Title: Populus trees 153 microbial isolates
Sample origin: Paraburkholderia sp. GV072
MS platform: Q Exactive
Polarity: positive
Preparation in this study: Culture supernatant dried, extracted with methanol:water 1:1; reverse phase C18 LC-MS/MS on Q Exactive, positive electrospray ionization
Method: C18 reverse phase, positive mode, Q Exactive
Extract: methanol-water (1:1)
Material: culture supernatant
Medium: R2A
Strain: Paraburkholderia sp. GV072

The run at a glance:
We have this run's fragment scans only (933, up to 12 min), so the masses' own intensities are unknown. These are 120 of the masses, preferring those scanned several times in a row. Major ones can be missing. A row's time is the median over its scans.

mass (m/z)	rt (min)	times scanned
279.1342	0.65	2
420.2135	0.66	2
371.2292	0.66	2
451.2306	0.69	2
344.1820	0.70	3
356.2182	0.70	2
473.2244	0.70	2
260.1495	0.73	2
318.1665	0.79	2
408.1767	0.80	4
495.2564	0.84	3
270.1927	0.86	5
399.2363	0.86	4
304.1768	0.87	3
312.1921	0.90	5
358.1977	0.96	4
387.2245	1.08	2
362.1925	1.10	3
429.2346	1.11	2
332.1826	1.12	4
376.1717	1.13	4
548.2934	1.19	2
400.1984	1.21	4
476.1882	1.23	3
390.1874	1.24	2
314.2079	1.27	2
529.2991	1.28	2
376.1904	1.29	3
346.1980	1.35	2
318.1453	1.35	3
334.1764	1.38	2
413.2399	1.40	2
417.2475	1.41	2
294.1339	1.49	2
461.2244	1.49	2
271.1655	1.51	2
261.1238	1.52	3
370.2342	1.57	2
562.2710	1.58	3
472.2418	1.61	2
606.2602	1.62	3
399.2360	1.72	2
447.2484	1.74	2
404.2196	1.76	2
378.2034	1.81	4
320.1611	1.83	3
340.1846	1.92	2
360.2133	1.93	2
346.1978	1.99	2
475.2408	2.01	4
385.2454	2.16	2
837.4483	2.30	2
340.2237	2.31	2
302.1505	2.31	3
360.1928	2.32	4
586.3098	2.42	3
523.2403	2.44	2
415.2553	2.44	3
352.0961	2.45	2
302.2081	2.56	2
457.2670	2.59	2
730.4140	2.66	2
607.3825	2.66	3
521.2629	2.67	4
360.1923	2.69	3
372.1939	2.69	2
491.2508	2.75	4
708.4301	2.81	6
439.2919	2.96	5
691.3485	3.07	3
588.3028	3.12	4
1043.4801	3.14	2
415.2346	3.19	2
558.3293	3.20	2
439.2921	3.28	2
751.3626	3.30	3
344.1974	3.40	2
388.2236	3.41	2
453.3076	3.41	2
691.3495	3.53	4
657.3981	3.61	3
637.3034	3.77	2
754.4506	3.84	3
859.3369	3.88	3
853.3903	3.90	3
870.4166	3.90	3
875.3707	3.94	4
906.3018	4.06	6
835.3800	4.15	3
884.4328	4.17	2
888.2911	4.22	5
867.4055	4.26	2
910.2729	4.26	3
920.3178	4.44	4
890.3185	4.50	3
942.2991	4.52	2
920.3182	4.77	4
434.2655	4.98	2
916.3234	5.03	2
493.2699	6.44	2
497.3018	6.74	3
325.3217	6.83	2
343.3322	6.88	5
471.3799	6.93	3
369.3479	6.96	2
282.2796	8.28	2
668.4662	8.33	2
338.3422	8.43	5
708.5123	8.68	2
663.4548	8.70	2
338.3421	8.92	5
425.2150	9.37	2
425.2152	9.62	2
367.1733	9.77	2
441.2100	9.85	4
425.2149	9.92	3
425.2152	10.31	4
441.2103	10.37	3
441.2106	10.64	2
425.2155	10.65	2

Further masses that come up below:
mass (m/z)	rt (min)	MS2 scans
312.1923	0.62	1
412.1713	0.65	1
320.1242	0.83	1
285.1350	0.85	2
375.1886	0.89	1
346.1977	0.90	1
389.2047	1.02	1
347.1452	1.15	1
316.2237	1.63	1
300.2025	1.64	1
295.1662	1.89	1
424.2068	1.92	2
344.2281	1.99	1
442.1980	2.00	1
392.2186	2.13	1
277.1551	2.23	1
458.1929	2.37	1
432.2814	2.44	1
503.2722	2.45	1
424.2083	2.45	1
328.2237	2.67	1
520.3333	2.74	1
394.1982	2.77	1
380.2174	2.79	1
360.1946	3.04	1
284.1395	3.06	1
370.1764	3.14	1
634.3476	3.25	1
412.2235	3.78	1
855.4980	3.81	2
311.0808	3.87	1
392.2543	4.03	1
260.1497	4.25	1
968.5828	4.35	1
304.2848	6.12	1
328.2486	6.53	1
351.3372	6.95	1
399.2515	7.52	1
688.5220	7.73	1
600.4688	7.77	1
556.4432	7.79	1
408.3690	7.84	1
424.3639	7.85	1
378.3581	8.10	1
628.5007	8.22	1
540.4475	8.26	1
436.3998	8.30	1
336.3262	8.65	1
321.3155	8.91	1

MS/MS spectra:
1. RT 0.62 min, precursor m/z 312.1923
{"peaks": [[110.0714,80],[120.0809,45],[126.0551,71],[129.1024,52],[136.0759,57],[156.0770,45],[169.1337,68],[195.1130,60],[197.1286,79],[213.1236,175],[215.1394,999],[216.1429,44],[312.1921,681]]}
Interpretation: Tentatively Pro-Pro-Val, CC(C)C(NC(=O)C1CCCN1C(=O)C1CCCN1)C(=O)O or a related isomer (C15H25N3O4, [M+H]+). Likely class: Polypeptides.
Annotated peaks: m/z 110.0714 C5H8N3+; m/z 126.0551 C6H8NO2+; m/z 136.0759 C8H10NO+; m/z 156.0770 C6H10N3O2+; m/z 169.1337 C9H17N2O+; m/z 195.1130 C10H15N2O2+; m/z 197.1286 C10H17N2O2+; m/z 213.1236 C10H17N2O3+; m/z 215.1394 C10H19N2O3+; m/z 312.1921 precursor
Ranked candidates for C15H25N3O4 [M+H]+: Pro-Pro-Val, CC(C)C(NC(=O)C1CCCN1C(=O)C1CCCN1)C(=O)O 38%; Pro-Val-Pro, CC(C)C(NC(=O)C1CCCN1)C(=O)N1CCCC1C(=O)O 5%; something else 57%

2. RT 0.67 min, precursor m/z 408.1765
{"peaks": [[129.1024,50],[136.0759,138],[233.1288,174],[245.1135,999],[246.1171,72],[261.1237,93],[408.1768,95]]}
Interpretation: Likely Tyr-Pro-Glu, NC(Cc1ccc(O)cc1)C(=O)N1CCCC1C(=O)NC(CCC(=O)O)C(=O)O or a close isomer (C19H25N3O7, [M+H]+). Likely class: Polypeptides.
Annotated peaks: m/z 136.0759 C8H10NO+; m/z 233.1288 C13H17N2O2+; m/z 245.1135 C10H17N2O5+; m/z 261.1237 C14H17N2O3+; m/z 408.1768 precursor

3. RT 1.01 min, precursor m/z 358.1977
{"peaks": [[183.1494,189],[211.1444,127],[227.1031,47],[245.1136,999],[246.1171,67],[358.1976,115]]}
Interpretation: Tentatively Ile-Pro-Glu, CCC(C)C(N)C(=O)N1CCCC1C(=O)NC(CCC(=O)O)C(=O)O or a related isomer (C16H27N3O6, [M+H]+).
Annotated peaks: m/z 183.1494 C10H19N2O+; m/z 211.1444 C11H19N2O2+; m/z 227.1031 C10H15N2O4+; m/z 245.1136 C10H17N2O5+; m/z 358.1976 precursor
Ranked candidates for C16H27N3O6 [M+H]+: Ile-Pro-Glu, CCC(C)C(N)C(=O)N1CCCC1C(=O)NC(CCC(=O)O)C(=O)O 16%; Leu-Pro-Glu, CC(C)CC(N)C(=O)N1CCCC1C(=O)NC(CCC(=O)O)C(=O)O 10%; something else 74%

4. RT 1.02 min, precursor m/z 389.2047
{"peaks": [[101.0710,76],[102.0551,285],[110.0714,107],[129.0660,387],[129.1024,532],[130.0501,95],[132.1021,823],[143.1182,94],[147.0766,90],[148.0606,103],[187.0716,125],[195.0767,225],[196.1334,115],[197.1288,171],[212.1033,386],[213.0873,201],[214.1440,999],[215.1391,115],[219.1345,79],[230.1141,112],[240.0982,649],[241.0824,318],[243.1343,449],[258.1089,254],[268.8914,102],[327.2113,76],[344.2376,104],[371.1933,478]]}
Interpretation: Tentatively Glu-Gln-Ile, CCC(C)C(NC(=O)C(CCC(N)=O)NC(=O)C(N)CCC(=O)O)C(=O)O or a related isomer (C16H28N4O7, [M+H]+).
Annotated peaks: m/z 101.0710 C4H9N2O+; m/z 102.0551 C4H8NO2+; m/z 110.0714 C5H8N3+; m/z 129.0660 C5H9N2O2+; m/z 130.0501 C5H8NO3+; m/z 132.1021 C6H14NO2+; m/z 143.1182 C7H15N2O+; m/z 147.0766 C5H11N2O3+; m/z 148.0606 C5H10NO4+; m/z 187.0716 C7H11N2O4+; m/z 195.0767 C9H11N2O3+; m/z 196.1334 C11H18NO2+; m/z 197.1288 C10H17N2O2+; m/z 212.1033 C9H14N3O3+; m/z 213.0873 C9H13N2O4+; m/z 214.1440 C11H20NO3+; m/z 215.1391 C10H19N2O3+; m/z 219.1345 C9H19N2O4+; m/z 230.1141 C9H16N3O4+; m/z 240.0982 C10H14N3O4+; m/z 241.0824 C10H13N2O5+; m/z 243.1343 C11H19N2O4+; m/z 258.1089 C10H16N3O5+; m/z 371.1933 C16H27N4O6+

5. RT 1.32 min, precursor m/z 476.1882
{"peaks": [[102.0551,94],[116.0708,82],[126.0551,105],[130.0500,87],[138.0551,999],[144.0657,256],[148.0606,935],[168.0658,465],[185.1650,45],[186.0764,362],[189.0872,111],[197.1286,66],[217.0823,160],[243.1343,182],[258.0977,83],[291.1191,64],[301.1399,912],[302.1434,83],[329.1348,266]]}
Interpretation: Level 3: C19H29N3O11 | [M+H]+ | (anNAM)-Ae or isomer | CC(=O)NC1C2OCC(O2)C(O)C1OC(C)C(=O)NC(C)C(=O)NC(CCC(=O)O)C(=O)O. Belongs to Organic acids and derivatives / Carboxylic acids and derivatives.
Annotated peaks: m/z 102.0551 C4H8NO2+; m/z 116.0708 C5H10NO2+; m/z 126.0551 C6H8NO2+; m/z 130.0500 C5H8NO3+; m/z 138.0551 C7H8NO2+; m/z 144.0657 C6H10NO3+; m/z 148.0606 C5H10NO4+; m/z 168.0658 C8H10NO3+; m/z 186.0764 C8H12NO4+; m/z 258.0977 C11H16NO6+; m/z 301.1399 C13H21N2O6+; m/z 329.1348 C14H21N2O7+

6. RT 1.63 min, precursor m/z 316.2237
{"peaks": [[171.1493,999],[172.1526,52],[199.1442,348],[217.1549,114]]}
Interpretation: Likely CC(C)C(N)C(=O)NC(C(=O)NC(C(=O)O)C(C)C)C(C)C or a close isomer (C15H29N3O4, [M+H]+).
Annotated peaks: m/z 171.1493 C9H19N2O+; m/z 199.1442 C10H19N2O2+; m/z 217.1549 C10H21N2O3+

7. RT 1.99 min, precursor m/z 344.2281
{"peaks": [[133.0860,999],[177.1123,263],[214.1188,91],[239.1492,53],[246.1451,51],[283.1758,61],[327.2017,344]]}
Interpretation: Likely heptaethylene glycol, OCCOCCOCCOCCOCCOCCOCCO (C14H30O8, [M+NH4]+). Likely class: Organooxygen compounds.
Annotated peaks: m/z 133.0860 C6H13O3+ from *CCOCCOCCO; m/z 177.1123 C8H17O4+ from *CCOCCOCCOCCO; m/z 239.1492 C10H23O6+ from *OCCOCCOCCOCCOCCO; m/z 283.1758 C12H27O7+ from *OCCOCCOCCOCCOCCOCCO; m/z 327.2017 C14H31O8+
Ranked candidates for C14H30O8 [M+NH4]+: heptaethylene glycol, OCCOCCOCCOCCOCCOCCOCCO 79%; something else 21%

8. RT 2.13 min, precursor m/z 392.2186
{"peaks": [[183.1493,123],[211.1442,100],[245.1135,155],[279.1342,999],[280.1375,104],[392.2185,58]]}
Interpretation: Tentatively Ile-Pro-Tyr, CCC(C)C(N)C(=O)N1CCCC1C(=O)NC(Cc1ccc(O)cc1)C(=O)O or a related isomer (C20H29N3O5, [M+H]+). Likely class: Carboxylic acids and derivatives.
Annotated peaks: m/z 183.1493 C10H19N2O+; m/z 211.1442 C11H19N2O2+; m/z 245.1135 C10H17N2O5+; m/z 279.1342 C14H19N2O4+; m/z 392.2185 precursor
Ranked candidates for C20H29N3O5 [M+H]+: Ile-Pro-Tyr, CCC(C)C(N)C(=O)N1CCCC1C(=O)NC(Cc1ccc(O)cc1)C(=O)O 16%; Leu-Pro-Tyr, CC(C)CC(N)C(=O)N1CCCC1C(=O)NC(Cc1ccc(O)cc1)C(=O)O 11%; something else 73%

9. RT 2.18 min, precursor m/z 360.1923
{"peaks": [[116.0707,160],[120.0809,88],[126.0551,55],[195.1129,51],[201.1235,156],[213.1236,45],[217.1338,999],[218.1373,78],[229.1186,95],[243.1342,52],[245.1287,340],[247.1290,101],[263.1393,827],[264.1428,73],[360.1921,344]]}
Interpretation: Likely Phe-Pro-Pro, NC(Cc1ccccc1)C(=O)N1CCCC1C(=O)N1CCCC1C(=O)O or a close isomer (C19H25N3O4, [M+H]+). Likely class: Polypeptides.
Annotated peaks: m/z 116.0707 C5H10NO2+; m/z 126.0551 C6H8NO2+; m/z 195.1129 C10H15N2O2+; m/z 201.1235 C9H17N2O3+; m/z 213.1236 C10H17N2O3+; m/z 217.1338 C13H17N2O+; m/z 229.1186 C10H17N2O4+; m/z 243.1342 C11H19N2O4+; m/z 245.1287 C14H17N2O2+; m/z 263.1393 C14H19N2O3+; m/z 360.1921 precursor

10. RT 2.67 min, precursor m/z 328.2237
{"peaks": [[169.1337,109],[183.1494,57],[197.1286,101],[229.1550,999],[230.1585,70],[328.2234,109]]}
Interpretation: Tentatively Diprotin B, CC(C)CC(NC(=O)C1CCCN1C(=O)C(N)C(C)C)C(=O)O or a related isomer (C16H29N3O4, [M+H]+). Likely class: Carboxylic acids and derivatives.
Annotated peaks: m/z 169.1337 C9H17N2O+; m/z 183.1494 C10H19N2O+; m/z 197.1286 C10H17N2O2+; m/z 229.1550 C11H21N2O3+; m/z 328.2234 precursor
Ranked candidates for C16H29N3O4 [M+H]+: Diprotin B, CC(C)CC(NC(=O)C1CCCN1C(=O)C(N)C(C)C)C(=O)O 31%; CCC(C)C(NC(=O)C1CCCN1C(=O)C(N)C(C)C)C(=O)O 31%; something else 38%

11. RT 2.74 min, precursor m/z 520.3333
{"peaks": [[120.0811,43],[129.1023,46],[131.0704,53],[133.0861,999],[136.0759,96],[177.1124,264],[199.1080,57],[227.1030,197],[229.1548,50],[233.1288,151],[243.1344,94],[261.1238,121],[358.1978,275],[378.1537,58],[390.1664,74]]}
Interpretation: Likely undecaethylene glycol, OCCOCCOCCOCCOCCOCCOCCOCCOCCOCCOCCO or a close isomer (C22H46O12, [M+NH4]+). Likely class: Organooxygen compounds.
Annotated peaks: m/z 131.0704 C6H11O3+; m/z 133.0861 C6H13O3+; m/z 177.1124 C8H17O4+
Ranked candidates for C22H46O12 [M+NH4]+: undecaethylene glycol, OCCOCCOCCOCCOCCOCCOCCOCCOCCOCCOCCO 39%; something else 61%

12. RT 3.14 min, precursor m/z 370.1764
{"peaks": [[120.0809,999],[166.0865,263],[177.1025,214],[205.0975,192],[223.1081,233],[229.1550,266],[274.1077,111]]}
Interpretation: Likely Phe-Gly-Phe, NC(Cc1ccccc1)C(=O)NCC(=O)NC(Cc1ccccc1)C(=O)O or a close isomer (C20H23N3O4, [M+H]+).
Annotated peaks: m/z 166.0865 C9H12NO2+; m/z 177.1025 C10H13N2O+; m/z 205.0975 C11H13N2O2+; m/z 223.1081 C11H15N2O3+; m/z 274.1077 C15H16NO4+

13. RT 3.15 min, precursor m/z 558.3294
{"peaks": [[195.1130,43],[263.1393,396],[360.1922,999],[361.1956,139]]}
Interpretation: Likely CC(C)C(N)C(=O)NC(C(=O)N1CCCC1C(=O)N1CCCC1C(=O)NC(Cc1ccccc1)C(=O)O)C(C)C or a close isomer (C29H43N5O6, [M+H]+). Likely class: Polypeptides.
Annotated peaks: m/z 195.1130 C10H15N2O2+; m/z 263.1393 C14H19N2O3+; m/z 360.1922 C19H26N3O4+

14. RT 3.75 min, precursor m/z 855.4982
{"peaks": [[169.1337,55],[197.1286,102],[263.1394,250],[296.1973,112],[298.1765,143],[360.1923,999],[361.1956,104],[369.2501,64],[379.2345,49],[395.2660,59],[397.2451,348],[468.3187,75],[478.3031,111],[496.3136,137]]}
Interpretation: Tentatively CC(C)C(NC(=O)C(NC(=O)C1CCCN1C(=O)C(N)C(C)O)C(C)C)C(=O)NC(C(=O)N1CCCC1C(=O)N1CCCC1C(=O)NC(Cc1ccccc1)C(=O)O)C(C)C or a related isomer (C43H66N8O10, [M+H]+). Likely class: Polypeptides.
Annotated peaks: m/z 169.1337 C9H17N2O+; m/z 197.1286 C10H17N2O2+; m/z 263.1394 C14H19N2O3+; m/z 296.1973 C15H26N3O3+; m/z 298.1765 C14H24N3O4+; m/z 360.1923 C19H26N3O4+; m/z 369.2501 C18H33N4O4+; m/z 379.2345 C19H31N4O4+; m/z 397.2451 C19H33N4O5+

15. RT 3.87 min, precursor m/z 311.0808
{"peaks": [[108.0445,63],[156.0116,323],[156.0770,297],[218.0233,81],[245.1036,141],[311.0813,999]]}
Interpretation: [M+H]+ of Sulfadimethoxine (C12H14N4O4S); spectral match. COc1cc(NS(=O)(=O)c2ccc(N)cc2)nc(OC)n1 Stereochemistry is not determined. Class: Benzenoids / Benzene and substituted derivatives.
Annotated peaks: m/z 108.0445 C6H6NO+; m/z 156.0116 C6H6NO2S+ from *S(=O)(=O)c1ccc(N)cc1; m/z 156.0770 C6H10N3O2+ from *Nc1cc(OC)nc(OC)n1; m/z 218.0233 C6H8N3O4S+ from *S(=O)(=O)Nc1cc(OC)nc(OC)n1; m/z 245.1036 C12H13N4O2+; m/z 311.0813 precursor

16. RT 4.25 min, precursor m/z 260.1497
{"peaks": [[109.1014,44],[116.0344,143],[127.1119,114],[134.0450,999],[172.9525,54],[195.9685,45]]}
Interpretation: Tentatively Asp-C8:0, CCCCCCCC(=O)NC(CC(=O)O)C(=O)O or a related isomer (C12H21NO5, [M+H]+). Likely class: Carboxylic acids and derivatives.
Annotated peaks: m/z 109.1014 C8H13+; m/z 116.0344 C4H6NO3+; m/z 127.1119 C8H15O+; m/z 134.0450 C4H8NO4+
Ranked candidates for C12H21NO5 [M+H]+: Asp-C8:0, CCCCCCCC(=O)NC(CC(=O)O)C(=O)O 38%; something else 62%

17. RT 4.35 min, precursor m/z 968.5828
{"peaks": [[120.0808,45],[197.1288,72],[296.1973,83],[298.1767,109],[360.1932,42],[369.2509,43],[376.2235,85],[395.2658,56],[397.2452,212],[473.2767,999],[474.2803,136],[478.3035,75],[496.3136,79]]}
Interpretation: Tentatively CC(C)CC(NC(=O)C(Cc1ccccc1)NC(=O)C1CCCN1C(=O)C1CCCN1C(=O)C(NC(=O)C(NC(=O)C(NC(=O)C1CCCN1C(=O)C(N)C(C)O)C(C)C)C(C)C)C(C)C)C(=O)O or a related isomer (C49H77N9O11, [M+H]+). Likely class: Polypeptides.
Annotated peaks: m/z 197.1288 C10H17N2O2+; m/z 296.1973 C15H26N3O3+; m/z 298.1767 C14H24N3O4+; m/z 376.2235 C20H30N3O4+; m/z 395.2658 C20H35N4O4+; m/z 397.2452 C19H33N4O5+
Ranked candidates for C49H77N9O11 [M+H]+: CC(C)CC(NC(=O)C(Cc1ccccc1)NC(=O)C1CCCN1C(=O)C1CCCN1C(=O)C(NC(=O)C(NC(=O)C(NC(=O)C1CCCN1C(=O)C(N)C(C)O)C(C)C)C(C)C)C(C)C)C(=O)O 38%; something else 62%

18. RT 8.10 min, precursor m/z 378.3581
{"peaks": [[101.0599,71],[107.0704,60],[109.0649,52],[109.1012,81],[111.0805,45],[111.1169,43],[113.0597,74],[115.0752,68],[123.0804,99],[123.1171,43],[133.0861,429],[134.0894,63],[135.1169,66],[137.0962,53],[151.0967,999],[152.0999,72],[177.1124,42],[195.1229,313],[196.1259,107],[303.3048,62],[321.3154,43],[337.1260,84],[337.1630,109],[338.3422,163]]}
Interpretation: Tentatively 2-[2-(2-pentadecoxyethoxy)ethoxy]ethanol, CCCCCCCCCCCCCCCOCCOCCOCCO or a related isomer (C21H44O4, [M+NH4]+).
Annotated peaks: m/z 101.0599 C5H9O2+; m/z 107.0704 C4H11O3+; m/z 109.0649 C7H9O+; m/z 109.1012 C8H13+; m/z 111.0805 C7H11O+; m/z 111.1169 C8H15+; m/z 113.0597 C6H9O2+; m/z 115.0752 C6H11O2+; m/z 123.0804 C8H11O+; m/z 123.1171 C9H15+; m/z 135.1169 C10H15+; m/z 137.0962 C9H13O+; m/z 151.0967 C6H15O4+

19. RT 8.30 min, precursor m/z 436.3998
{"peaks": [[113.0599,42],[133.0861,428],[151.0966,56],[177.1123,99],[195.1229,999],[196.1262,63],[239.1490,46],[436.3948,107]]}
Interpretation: Tentatively 2-[2-[2-(2-hexadecoxyethoxy)ethoxy]ethoxy]ethanol, CCCCCCCCCCCCCCCCOCCOCCOCCOCCO or a related isomer (C24H50O5, [M+NH4]+). Likely class: Organooxygen compounds.
Annotated peaks: m/z 113.0599 C6H9O2+; m/z 151.0966 C6H15O4+; m/z 195.1229 C8H19O5+

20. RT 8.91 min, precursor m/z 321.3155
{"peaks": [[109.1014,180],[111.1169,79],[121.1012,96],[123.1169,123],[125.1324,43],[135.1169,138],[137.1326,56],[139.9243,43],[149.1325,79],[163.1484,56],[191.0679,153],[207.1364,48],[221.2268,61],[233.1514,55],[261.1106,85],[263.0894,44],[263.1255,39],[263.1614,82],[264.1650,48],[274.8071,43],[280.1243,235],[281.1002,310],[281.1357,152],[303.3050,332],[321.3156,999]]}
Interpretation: A weak lead: FA 22:1, C22H42O2, [M+H-H2O]+.

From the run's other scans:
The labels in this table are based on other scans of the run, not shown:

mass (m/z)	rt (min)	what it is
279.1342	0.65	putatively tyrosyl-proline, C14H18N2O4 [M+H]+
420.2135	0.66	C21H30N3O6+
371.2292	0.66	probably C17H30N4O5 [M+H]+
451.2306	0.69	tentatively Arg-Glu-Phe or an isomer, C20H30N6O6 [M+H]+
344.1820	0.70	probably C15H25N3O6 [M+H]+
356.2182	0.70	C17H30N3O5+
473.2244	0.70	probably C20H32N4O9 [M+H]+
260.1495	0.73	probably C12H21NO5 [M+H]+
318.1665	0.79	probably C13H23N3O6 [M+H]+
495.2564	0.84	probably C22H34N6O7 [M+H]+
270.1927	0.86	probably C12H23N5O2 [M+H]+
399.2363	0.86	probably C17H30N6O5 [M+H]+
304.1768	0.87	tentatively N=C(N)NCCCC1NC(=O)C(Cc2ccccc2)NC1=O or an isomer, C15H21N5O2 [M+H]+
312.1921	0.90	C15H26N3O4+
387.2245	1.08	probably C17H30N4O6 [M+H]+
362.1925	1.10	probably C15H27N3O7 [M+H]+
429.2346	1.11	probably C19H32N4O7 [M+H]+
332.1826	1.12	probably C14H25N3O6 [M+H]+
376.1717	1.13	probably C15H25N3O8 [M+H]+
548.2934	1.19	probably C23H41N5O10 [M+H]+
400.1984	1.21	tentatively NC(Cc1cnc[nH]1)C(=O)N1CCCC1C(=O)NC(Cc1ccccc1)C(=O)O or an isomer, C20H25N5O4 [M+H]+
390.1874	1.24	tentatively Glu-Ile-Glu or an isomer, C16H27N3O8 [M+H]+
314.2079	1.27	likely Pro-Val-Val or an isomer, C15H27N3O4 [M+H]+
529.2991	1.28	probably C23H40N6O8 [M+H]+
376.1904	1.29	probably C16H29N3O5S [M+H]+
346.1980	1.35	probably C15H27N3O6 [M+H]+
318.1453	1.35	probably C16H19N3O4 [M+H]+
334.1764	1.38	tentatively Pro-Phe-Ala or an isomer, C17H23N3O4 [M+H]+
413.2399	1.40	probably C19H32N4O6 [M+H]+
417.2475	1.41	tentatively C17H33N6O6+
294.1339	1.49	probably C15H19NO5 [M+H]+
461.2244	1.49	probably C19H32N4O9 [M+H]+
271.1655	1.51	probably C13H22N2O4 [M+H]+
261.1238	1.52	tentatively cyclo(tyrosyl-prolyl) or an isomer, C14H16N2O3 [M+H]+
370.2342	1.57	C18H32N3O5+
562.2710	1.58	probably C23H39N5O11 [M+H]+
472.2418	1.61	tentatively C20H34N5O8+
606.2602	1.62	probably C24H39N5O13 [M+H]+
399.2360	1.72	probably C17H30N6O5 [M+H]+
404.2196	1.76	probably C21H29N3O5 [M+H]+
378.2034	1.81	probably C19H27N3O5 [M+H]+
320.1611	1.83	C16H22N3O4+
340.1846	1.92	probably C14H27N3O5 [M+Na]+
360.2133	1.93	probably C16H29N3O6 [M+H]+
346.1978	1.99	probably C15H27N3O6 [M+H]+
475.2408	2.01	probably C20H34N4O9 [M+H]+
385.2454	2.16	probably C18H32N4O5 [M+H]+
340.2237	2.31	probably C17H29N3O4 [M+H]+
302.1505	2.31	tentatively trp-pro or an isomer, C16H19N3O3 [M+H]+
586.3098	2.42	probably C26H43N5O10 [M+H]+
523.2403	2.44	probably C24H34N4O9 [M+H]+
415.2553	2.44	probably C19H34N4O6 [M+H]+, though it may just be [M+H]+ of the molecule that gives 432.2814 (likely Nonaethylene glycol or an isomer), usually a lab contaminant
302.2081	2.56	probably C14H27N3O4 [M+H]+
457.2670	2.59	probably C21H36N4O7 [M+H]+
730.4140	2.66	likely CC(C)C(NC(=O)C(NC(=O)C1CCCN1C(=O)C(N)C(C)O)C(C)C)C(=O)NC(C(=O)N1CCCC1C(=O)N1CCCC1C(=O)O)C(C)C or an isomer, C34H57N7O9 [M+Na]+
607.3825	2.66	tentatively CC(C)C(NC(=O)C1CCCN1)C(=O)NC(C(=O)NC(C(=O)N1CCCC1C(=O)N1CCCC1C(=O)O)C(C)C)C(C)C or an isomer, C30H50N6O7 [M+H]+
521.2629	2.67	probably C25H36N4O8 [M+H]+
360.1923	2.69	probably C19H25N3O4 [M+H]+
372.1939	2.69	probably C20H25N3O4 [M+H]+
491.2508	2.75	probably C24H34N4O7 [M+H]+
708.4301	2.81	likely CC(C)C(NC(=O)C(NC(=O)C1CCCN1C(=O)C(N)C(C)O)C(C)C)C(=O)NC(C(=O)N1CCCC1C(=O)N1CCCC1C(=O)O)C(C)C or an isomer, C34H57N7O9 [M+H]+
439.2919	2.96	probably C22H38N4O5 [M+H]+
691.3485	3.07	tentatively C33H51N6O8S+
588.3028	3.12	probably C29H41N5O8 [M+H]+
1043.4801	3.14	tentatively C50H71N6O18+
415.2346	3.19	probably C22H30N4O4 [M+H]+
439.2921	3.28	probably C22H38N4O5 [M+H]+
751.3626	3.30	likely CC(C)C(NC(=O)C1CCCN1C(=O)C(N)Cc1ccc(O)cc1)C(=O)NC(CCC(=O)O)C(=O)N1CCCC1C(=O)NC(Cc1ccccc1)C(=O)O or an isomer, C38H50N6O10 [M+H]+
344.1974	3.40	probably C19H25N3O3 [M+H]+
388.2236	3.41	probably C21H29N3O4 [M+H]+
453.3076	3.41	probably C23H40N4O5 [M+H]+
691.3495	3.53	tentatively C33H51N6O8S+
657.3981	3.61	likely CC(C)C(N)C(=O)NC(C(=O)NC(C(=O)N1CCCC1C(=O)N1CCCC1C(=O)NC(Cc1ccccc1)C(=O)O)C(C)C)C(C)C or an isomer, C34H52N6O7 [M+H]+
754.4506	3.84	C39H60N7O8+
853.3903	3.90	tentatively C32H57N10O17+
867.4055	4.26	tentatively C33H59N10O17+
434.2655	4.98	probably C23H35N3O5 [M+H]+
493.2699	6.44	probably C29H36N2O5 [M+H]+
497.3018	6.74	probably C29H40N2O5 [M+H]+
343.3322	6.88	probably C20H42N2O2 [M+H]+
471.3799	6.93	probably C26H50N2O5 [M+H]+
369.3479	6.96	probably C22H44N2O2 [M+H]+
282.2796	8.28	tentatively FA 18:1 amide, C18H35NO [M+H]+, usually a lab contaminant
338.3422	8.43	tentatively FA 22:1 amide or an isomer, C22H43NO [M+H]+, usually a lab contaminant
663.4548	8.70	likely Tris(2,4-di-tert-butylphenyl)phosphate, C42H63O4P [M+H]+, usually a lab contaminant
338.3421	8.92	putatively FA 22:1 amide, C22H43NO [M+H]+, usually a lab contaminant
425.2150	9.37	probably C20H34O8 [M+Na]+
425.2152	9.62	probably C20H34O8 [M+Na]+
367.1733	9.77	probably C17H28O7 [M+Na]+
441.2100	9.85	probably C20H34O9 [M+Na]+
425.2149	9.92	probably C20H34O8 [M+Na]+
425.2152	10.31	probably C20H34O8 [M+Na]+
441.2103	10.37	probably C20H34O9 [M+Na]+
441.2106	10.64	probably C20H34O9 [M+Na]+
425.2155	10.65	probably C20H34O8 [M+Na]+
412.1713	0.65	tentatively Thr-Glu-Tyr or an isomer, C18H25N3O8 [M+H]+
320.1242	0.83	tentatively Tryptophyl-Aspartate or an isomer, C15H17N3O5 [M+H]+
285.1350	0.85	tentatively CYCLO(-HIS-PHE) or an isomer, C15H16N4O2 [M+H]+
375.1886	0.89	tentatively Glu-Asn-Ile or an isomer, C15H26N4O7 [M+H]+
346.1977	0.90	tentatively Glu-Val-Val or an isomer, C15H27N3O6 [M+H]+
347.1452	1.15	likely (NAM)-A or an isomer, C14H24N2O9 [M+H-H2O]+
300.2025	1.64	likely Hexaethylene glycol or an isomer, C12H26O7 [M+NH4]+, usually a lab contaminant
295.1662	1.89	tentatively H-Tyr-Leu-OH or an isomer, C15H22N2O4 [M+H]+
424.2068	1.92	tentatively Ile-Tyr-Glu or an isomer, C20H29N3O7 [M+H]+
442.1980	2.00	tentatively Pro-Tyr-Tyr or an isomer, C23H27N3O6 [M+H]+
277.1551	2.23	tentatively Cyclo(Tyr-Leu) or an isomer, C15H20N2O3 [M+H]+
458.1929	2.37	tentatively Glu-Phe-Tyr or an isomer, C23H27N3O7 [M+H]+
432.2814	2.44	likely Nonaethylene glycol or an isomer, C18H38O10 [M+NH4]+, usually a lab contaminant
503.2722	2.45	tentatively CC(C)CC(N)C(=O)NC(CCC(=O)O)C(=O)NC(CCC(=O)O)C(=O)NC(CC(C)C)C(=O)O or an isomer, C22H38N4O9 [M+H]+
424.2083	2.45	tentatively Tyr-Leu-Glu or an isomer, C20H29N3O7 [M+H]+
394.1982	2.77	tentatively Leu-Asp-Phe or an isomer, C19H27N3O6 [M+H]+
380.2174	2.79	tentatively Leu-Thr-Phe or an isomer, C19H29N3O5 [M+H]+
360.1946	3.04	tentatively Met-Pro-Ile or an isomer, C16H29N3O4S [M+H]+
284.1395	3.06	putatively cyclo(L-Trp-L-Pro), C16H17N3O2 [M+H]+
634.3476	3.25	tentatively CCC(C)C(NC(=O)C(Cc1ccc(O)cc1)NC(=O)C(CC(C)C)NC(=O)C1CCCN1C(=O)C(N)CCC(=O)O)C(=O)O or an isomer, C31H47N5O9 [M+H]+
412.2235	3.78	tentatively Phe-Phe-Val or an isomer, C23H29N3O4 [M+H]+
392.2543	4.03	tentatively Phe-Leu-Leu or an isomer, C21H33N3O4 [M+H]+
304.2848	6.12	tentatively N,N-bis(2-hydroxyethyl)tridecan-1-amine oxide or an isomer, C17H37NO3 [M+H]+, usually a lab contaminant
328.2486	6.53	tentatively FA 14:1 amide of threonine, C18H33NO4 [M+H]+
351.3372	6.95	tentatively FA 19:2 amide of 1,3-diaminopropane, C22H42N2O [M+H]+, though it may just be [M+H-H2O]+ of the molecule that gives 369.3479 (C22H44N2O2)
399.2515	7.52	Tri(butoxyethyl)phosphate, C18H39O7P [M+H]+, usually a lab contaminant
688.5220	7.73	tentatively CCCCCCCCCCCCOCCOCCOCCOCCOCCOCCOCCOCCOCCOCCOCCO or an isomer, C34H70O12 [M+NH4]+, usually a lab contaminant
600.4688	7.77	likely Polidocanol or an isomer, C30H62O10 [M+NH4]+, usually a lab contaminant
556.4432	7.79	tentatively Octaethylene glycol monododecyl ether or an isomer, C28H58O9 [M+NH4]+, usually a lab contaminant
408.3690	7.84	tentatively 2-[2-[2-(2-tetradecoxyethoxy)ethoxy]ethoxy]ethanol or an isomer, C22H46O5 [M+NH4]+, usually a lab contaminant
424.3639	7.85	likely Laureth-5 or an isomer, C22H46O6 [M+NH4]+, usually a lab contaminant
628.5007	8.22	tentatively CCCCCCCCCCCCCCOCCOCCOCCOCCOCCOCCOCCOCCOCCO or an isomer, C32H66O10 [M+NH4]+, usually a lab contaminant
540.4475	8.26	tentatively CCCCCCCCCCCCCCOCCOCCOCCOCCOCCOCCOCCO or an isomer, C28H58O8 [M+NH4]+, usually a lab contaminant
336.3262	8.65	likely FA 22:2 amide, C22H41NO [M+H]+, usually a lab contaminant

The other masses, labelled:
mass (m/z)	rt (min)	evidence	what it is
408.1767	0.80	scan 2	likely Tyr-Pro-Glu or an isomer, C19H25N3O7 [M+H]+
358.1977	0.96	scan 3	tentatively Ile-Pro-Glu or an isomer, C16H27N3O6 [M+H]+
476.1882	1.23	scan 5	tentatively (anNAM)-Ae or an isomer, C19H29N3O11 [M+H]+
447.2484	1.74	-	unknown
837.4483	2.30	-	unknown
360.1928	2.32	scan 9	likely Phe-Pro-Pro or an isomer, C19H25N3O4 [M+H]+
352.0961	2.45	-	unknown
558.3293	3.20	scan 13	likely CC(C)C(N)C(=O)NC(C(=O)N1CCCC1C(=O)N1CCCC1C(=O)NC(Cc1ccccc1)C(=O)O)C(C)C or an isomer, C29H43N5O6 [M+H]+
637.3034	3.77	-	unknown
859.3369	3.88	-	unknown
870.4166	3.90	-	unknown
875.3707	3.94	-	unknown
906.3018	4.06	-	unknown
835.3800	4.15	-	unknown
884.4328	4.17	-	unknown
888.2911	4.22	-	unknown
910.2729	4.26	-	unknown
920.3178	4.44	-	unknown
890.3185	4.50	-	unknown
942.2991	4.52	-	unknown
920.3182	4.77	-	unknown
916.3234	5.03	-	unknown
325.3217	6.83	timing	probably [M+H-H2O]+ of the molecule that gives 343.3322 (C20H42N2O2)
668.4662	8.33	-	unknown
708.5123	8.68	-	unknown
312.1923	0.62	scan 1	tentatively Pro-Pro-Val or an isomer, C15H25N3O4 [M+H]+
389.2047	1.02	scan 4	tentatively Glu-Gln-Ile or an isomer, C16H28N4O7 [M+H]+
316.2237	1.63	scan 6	likely CC(C)C(N)C(=O)NC(C(=O)NC(C(=O)O)C(C)C)C(C)C or an isomer, C15H29N3O4 [M+H]+
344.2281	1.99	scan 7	likely heptaethylene glycol, C14H30O8 [M+NH4]+, usually a lab contaminant
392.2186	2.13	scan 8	tentatively Ile-Pro-Tyr or an isomer, C20H29N3O5 [M+H]+
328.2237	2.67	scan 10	tentatively Diprotin B or an isomer, C16H29N3O4 [M+H]+
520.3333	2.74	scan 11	likely undecaethylene glycol or an isomer, C22H46O12 [M+NH4]+, usually a lab contaminant
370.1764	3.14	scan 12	likely Phe-Gly-Phe or an isomer, C20H23N3O4 [M+H]+
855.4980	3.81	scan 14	tentatively CC(C)C(NC(=O)C(NC(=O)C1CCCN1C(=O)C(N)C(C)O)C(C)C)C(=O)NC(C(=O)N1CCCC1C(=O)N1CCCC1C(=O)NC(Cc1ccccc1)C(=O)O)C(C)C or an isomer, C43H66N8O10 [M+H]+
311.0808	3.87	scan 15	putatively Sulfadimethoxine, C12H14N4O4S [M+H]+, often an added standard
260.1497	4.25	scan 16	tentatively Asp-C8:0 or an isomer, C12H21NO5 [M+H]+
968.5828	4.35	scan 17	tentatively CC(C)CC(NC(=O)C(Cc1ccccc1)NC(=O)C1CCCN1C(=O)C1CCCN1C(=O)C(NC(=O)C(NC(=O)C(NC(=O)C1CCCN1C(=O)C(N)C(C)O)C(C)C)C(C)C)C(C)C)C(=O)O or an isomer, C49H77N9O11 [M+H]+
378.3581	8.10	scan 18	tentatively 2-[2-(2-pentadecoxyethoxy)ethoxy]ethanol or an isomer, C21H44O4 [M+NH4]+, usually a lab contaminant
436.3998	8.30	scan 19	tentatively 2-[2-[2-(2-hexadecoxyethoxy)ethoxy]ethoxy]ethanol or an isomer, C24H50O5 [M+NH4]+, usually a lab contaminant
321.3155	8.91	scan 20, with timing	tentatively FA 22:1, C22H42O2 [M+H-H2O]+, though it may just be [M+H-NH3]+ of the molecule that gives 338.3421 (putatively FA 22:1 amide), usually a lab contaminant

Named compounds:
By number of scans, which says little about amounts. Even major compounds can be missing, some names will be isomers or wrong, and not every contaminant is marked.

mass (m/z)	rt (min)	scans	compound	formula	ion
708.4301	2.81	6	likely CC(C)C(NC(=O)C(NC(=O)C1CCCN1C(=O)C(N)C(C)O)C(C)C)C(=O)NC(C(=O)N1CCCC1C(=O)N1CCCC1C(=O)O)C(C)C or an isomer	C34H57N7O9	[M+H]+
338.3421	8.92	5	putatively FA 22:1 amide, usually a lab contaminant	C22H43NO	[M+H]+
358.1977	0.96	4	tentatively Ile-Pro-Glu or an isomer	C16H27N3O6	[M+H]+
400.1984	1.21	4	tentatively NC(Cc1cnc[nH]1)C(=O)N1CCCC1C(=O)NC(Cc1ccccc1)C(=O)O or an isomer	C20H25N5O4	[M+H]+
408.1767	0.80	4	likely Tyr-Pro-Glu or an isomer	C19H25N3O7	[M+H]+
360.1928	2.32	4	likely Phe-Pro-Pro or an isomer	C19H25N3O4	[M+H]+
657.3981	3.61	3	likely CC(C)C(N)C(=O)NC(C(=O)NC(C(=O)N1CCCC1C(=O)N1CCCC1C(=O)NC(Cc1ccccc1)C(=O)O)C(C)C)C(C)C or an isomer	C34H52N6O7	[M+H]+
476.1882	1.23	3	tentatively (anNAM)-Ae or an isomer	C19H29N3O11	[M+H]+
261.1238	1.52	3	tentatively cyclo(tyrosyl-prolyl) or an isomer	C14H16N2O3	[M+H]+
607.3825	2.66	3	tentatively CC(C)C(NC(=O)C1CCCN1)C(=O)NC(C(=O)NC(C(=O)N1CCCC1C(=O)N1CCCC1C(=O)O)C(C)C)C(C)C or an isomer	C30H50N6O7	[M+H]+
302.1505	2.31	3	tentatively trp-pro or an isomer	C16H19N3O3	[M+H]+
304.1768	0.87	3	tentatively N=C(N)NCCCC1NC(=O)C(Cc2ccccc2)NC1=O or an isomer	C15H21N5O2	[M+H]+
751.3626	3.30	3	likely CC(C)C(NC(=O)C1CCCN1C(=O)C(N)Cc1ccc(O)cc1)C(=O)NC(CCC(=O)O)C(=O)N1CCCC1C(=O)NC(Cc1ccccc1)C(=O)O or an isomer	C38H50N6O10	[M+H]+
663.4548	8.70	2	likely Tris(2,4-di-tert-butylphenyl)phosphate, usually a lab contaminant	C42H63O4P	[M+H]+
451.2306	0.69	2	tentatively Arg-Glu-Phe or an isomer	C20H30N6O6	[M+H]+
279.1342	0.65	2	putatively tyrosyl-proline	C14H18N2O4	[M+H]+
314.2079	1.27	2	likely Pro-Val-Val or an isomer	C15H27N3O4	[M+H]+
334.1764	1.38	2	tentatively Pro-Phe-Ala or an isomer	C17H23N3O4	[M+H]+
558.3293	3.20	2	likely CC(C)C(N)C(=O)NC(C(=O)N1CCCC1C(=O)N1CCCC1C(=O)NC(Cc1ccccc1)C(=O)O)C(C)C or an isomer	C29H43N5O6	[M+H]+
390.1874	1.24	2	tentatively Glu-Ile-Glu or an isomer	C16H27N3O8	[M+H]+
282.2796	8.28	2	tentatively FA 18:1 amide, usually a lab contaminant	C18H35NO	[M+H]+
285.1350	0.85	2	tentatively CYCLO(-HIS-PHE) or an isomer	C15H16N4O2	[M+H]+
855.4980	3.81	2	tentatively CC(C)C(NC(=O)C(NC(=O)C1CCCN1C(=O)C(N)C(C)O)C(C)C)C(=O)NC(C(=O)N1CCCC1C(=O)N1CCCC1C(=O)NC(Cc1ccccc1)C(=O)O)C(C)C or an isomer	C43H66N8O10	[M+H]+
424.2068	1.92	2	tentatively Ile-Tyr-Glu or an isomer	C20H29N3O7	[M+H]+
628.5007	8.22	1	tentatively CCCCCCCCCCCCCCOCCOCCOCCOCCOCCOCCOCCOCCOCCO or an isomer, usually a lab contaminant	C32H66O10	[M+NH4]+
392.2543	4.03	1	tentatively Phe-Leu-Leu or an isomer	C21H33N3O4	[M+H]+
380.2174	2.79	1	tentatively Leu-Thr-Phe or an isomer	C19H29N3O5	[M+H]+
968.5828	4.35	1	tentatively CC(C)CC(NC(=O)C(Cc1ccccc1)NC(=O)C1CCCN1C(=O)C1CCCN1C(=O)C(NC(=O)C(NC(=O)C(NC(=O)C1CCCN1C(=O)C(N)C(C)O)C(C)C)C(C)C)C(C)C)C(=O)O or an isomer	C49H77N9O11	[M+H]+
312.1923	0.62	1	tentatively Pro-Pro-Val or an isomer	C15H25N3O4	[M+H]+
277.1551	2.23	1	tentatively Cyclo(Tyr-Leu) or an isomer	C15H20N2O3	[M+H]+
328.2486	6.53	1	tentatively FA 14:1 amide of threonine	C18H33NO4	[M+H]+
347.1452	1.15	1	likely (NAM)-A or an isomer	C14H24N2O9	[M+H-H2O]+
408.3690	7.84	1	tentatively 2-[2-[2-(2-tetradecoxyethoxy)ethoxy]ethoxy]ethanol or an isomer, usually a lab contaminant	C22H46O5	[M+NH4]+
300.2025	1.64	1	likely Hexaethylene glycol or an isomer, usually a lab contaminant	C12H26O7	[M+NH4]+
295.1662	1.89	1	tentatively H-Tyr-Leu-OH or an isomer	C15H22N2O4	[M+H]+
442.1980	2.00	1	tentatively Pro-Tyr-Tyr or an isomer	C23H27N3O6	[M+H]+
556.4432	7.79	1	tentatively Octaethylene glycol monododecyl ether or an isomer, usually a lab contaminant	C28H58O9	[M+NH4]+
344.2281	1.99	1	likely heptaethylene glycol, usually a lab contaminant	C14H30O8	[M+NH4]+
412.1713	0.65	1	tentatively Thr-Glu-Tyr or an isomer	C18H25N3O8	[M+H]+
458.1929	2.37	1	tentatively Glu-Phe-Tyr or an isomer	C23H27N3O7	[M+H]+
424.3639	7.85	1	likely Laureth-5 or an isomer, usually a lab contaminant	C22H46O6	[M+NH4]+
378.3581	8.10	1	tentatively 2-[2-(2-pentadecoxyethoxy)ethoxy]ethanol or an isomer, usually a lab contaminant	C21H44O4	[M+NH4]+
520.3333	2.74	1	likely undecaethylene glycol or an isomer, usually a lab contaminant	C22H46O12	[M+NH4]+
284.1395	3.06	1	putatively cyclo(L-Trp-L-Pro)	C16H17N3O2	[M+H]+
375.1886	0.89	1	tentatively Glu-Asn-Ile or an isomer	C15H26N4O7	[M+H]+
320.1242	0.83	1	tentatively Tryptophyl-Aspartate or an isomer	C15H17N3O5	[M+H]+
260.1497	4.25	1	tentatively Asp-C8:0 or an isomer	C12H21NO5	[M+H]+
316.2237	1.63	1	likely CC(C)C(N)C(=O)NC(C(=O)NC(C(=O)O)C(C)C)C(C)C or an isomer	C15H29N3O4	[M+H]+
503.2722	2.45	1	tentatively CC(C)CC(N)C(=O)NC(CCC(=O)O)C(=O)NC(CCC(=O)O)C(=O)NC(CC(C)C)C(=O)O or an isomer	C22H38N4O9	[M+H]+
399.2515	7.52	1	Tri(butoxyethyl)phosphate, usually a lab contaminant	C18H39O7P	[M+H]+
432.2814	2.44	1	likely Nonaethylene glycol or an isomer, usually a lab contaminant	C18H38O10	[M+NH4]+
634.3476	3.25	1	tentatively CCC(C)C(NC(=O)C(Cc1ccc(O)cc1)NC(=O)C(CC(C)C)NC(=O)C1CCCN1C(=O)C(N)CCC(=O)O)C(=O)O or an isomer	C31H47N5O9	[M+H]+
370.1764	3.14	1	likely Phe-Gly-Phe or an isomer	C20H23N3O4	[M+H]+
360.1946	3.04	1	tentatively Met-Pro-Ile or an isomer	C16H29N3O4S	[M+H]+
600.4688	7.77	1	likely Polidocanol or an isomer, usually a lab contaminant	C30H62O10	[M+NH4]+
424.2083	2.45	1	tentatively Tyr-Leu-Glu or an isomer	C20H29N3O7	[M+H]+
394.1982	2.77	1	tentatively Leu-Asp-Phe or an isomer	C19H27N3O6	[M+H]+
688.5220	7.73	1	tentatively CCCCCCCCCCCCOCCOCCOCCOCCOCCOCCOCCOCCOCCOCCOCCO or an isomer, usually a lab contaminant	C34H70O12	[M+NH4]+
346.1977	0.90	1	tentatively Glu-Val-Val or an isomer	C15H27N3O6	[M+H]+
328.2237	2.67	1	tentatively Diprotin B or an isomer	C16H29N3O4	[M+H]+
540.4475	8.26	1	tentatively CCCCCCCCCCCCCCOCCOCCOCCOCCOCCOCCOCCO or an isomer, usually a lab contaminant	C28H58O8	[M+NH4]+
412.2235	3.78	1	tentatively Phe-Phe-Val or an isomer	C23H29N3O4	[M+H]+
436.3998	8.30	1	tentatively 2-[2-[2-(2-hexadecoxyethoxy)ethoxy]ethoxy]ethanol or an isomer, usually a lab contaminant	C24H50O5	[M+NH4]+
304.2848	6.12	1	tentatively N,N-bis(2-hydroxyethyl)tridecan-1-amine oxide or an isomer, usually a lab contaminant	C17H37NO3	[M+H]+
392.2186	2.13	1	tentatively Ile-Pro-Tyr or an isomer	C20H29N3O5	[M+H]+
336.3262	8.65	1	likely FA 22:2 amide, usually a lab contaminant	C22H41NO	[M+H]+
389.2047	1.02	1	tentatively Glu-Gln-Ile or an isomer	C16H28N4O7	[M+H]+
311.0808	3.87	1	putatively Sulfadimethoxine, often an added standard	C12H14N4O4S	[M+H]+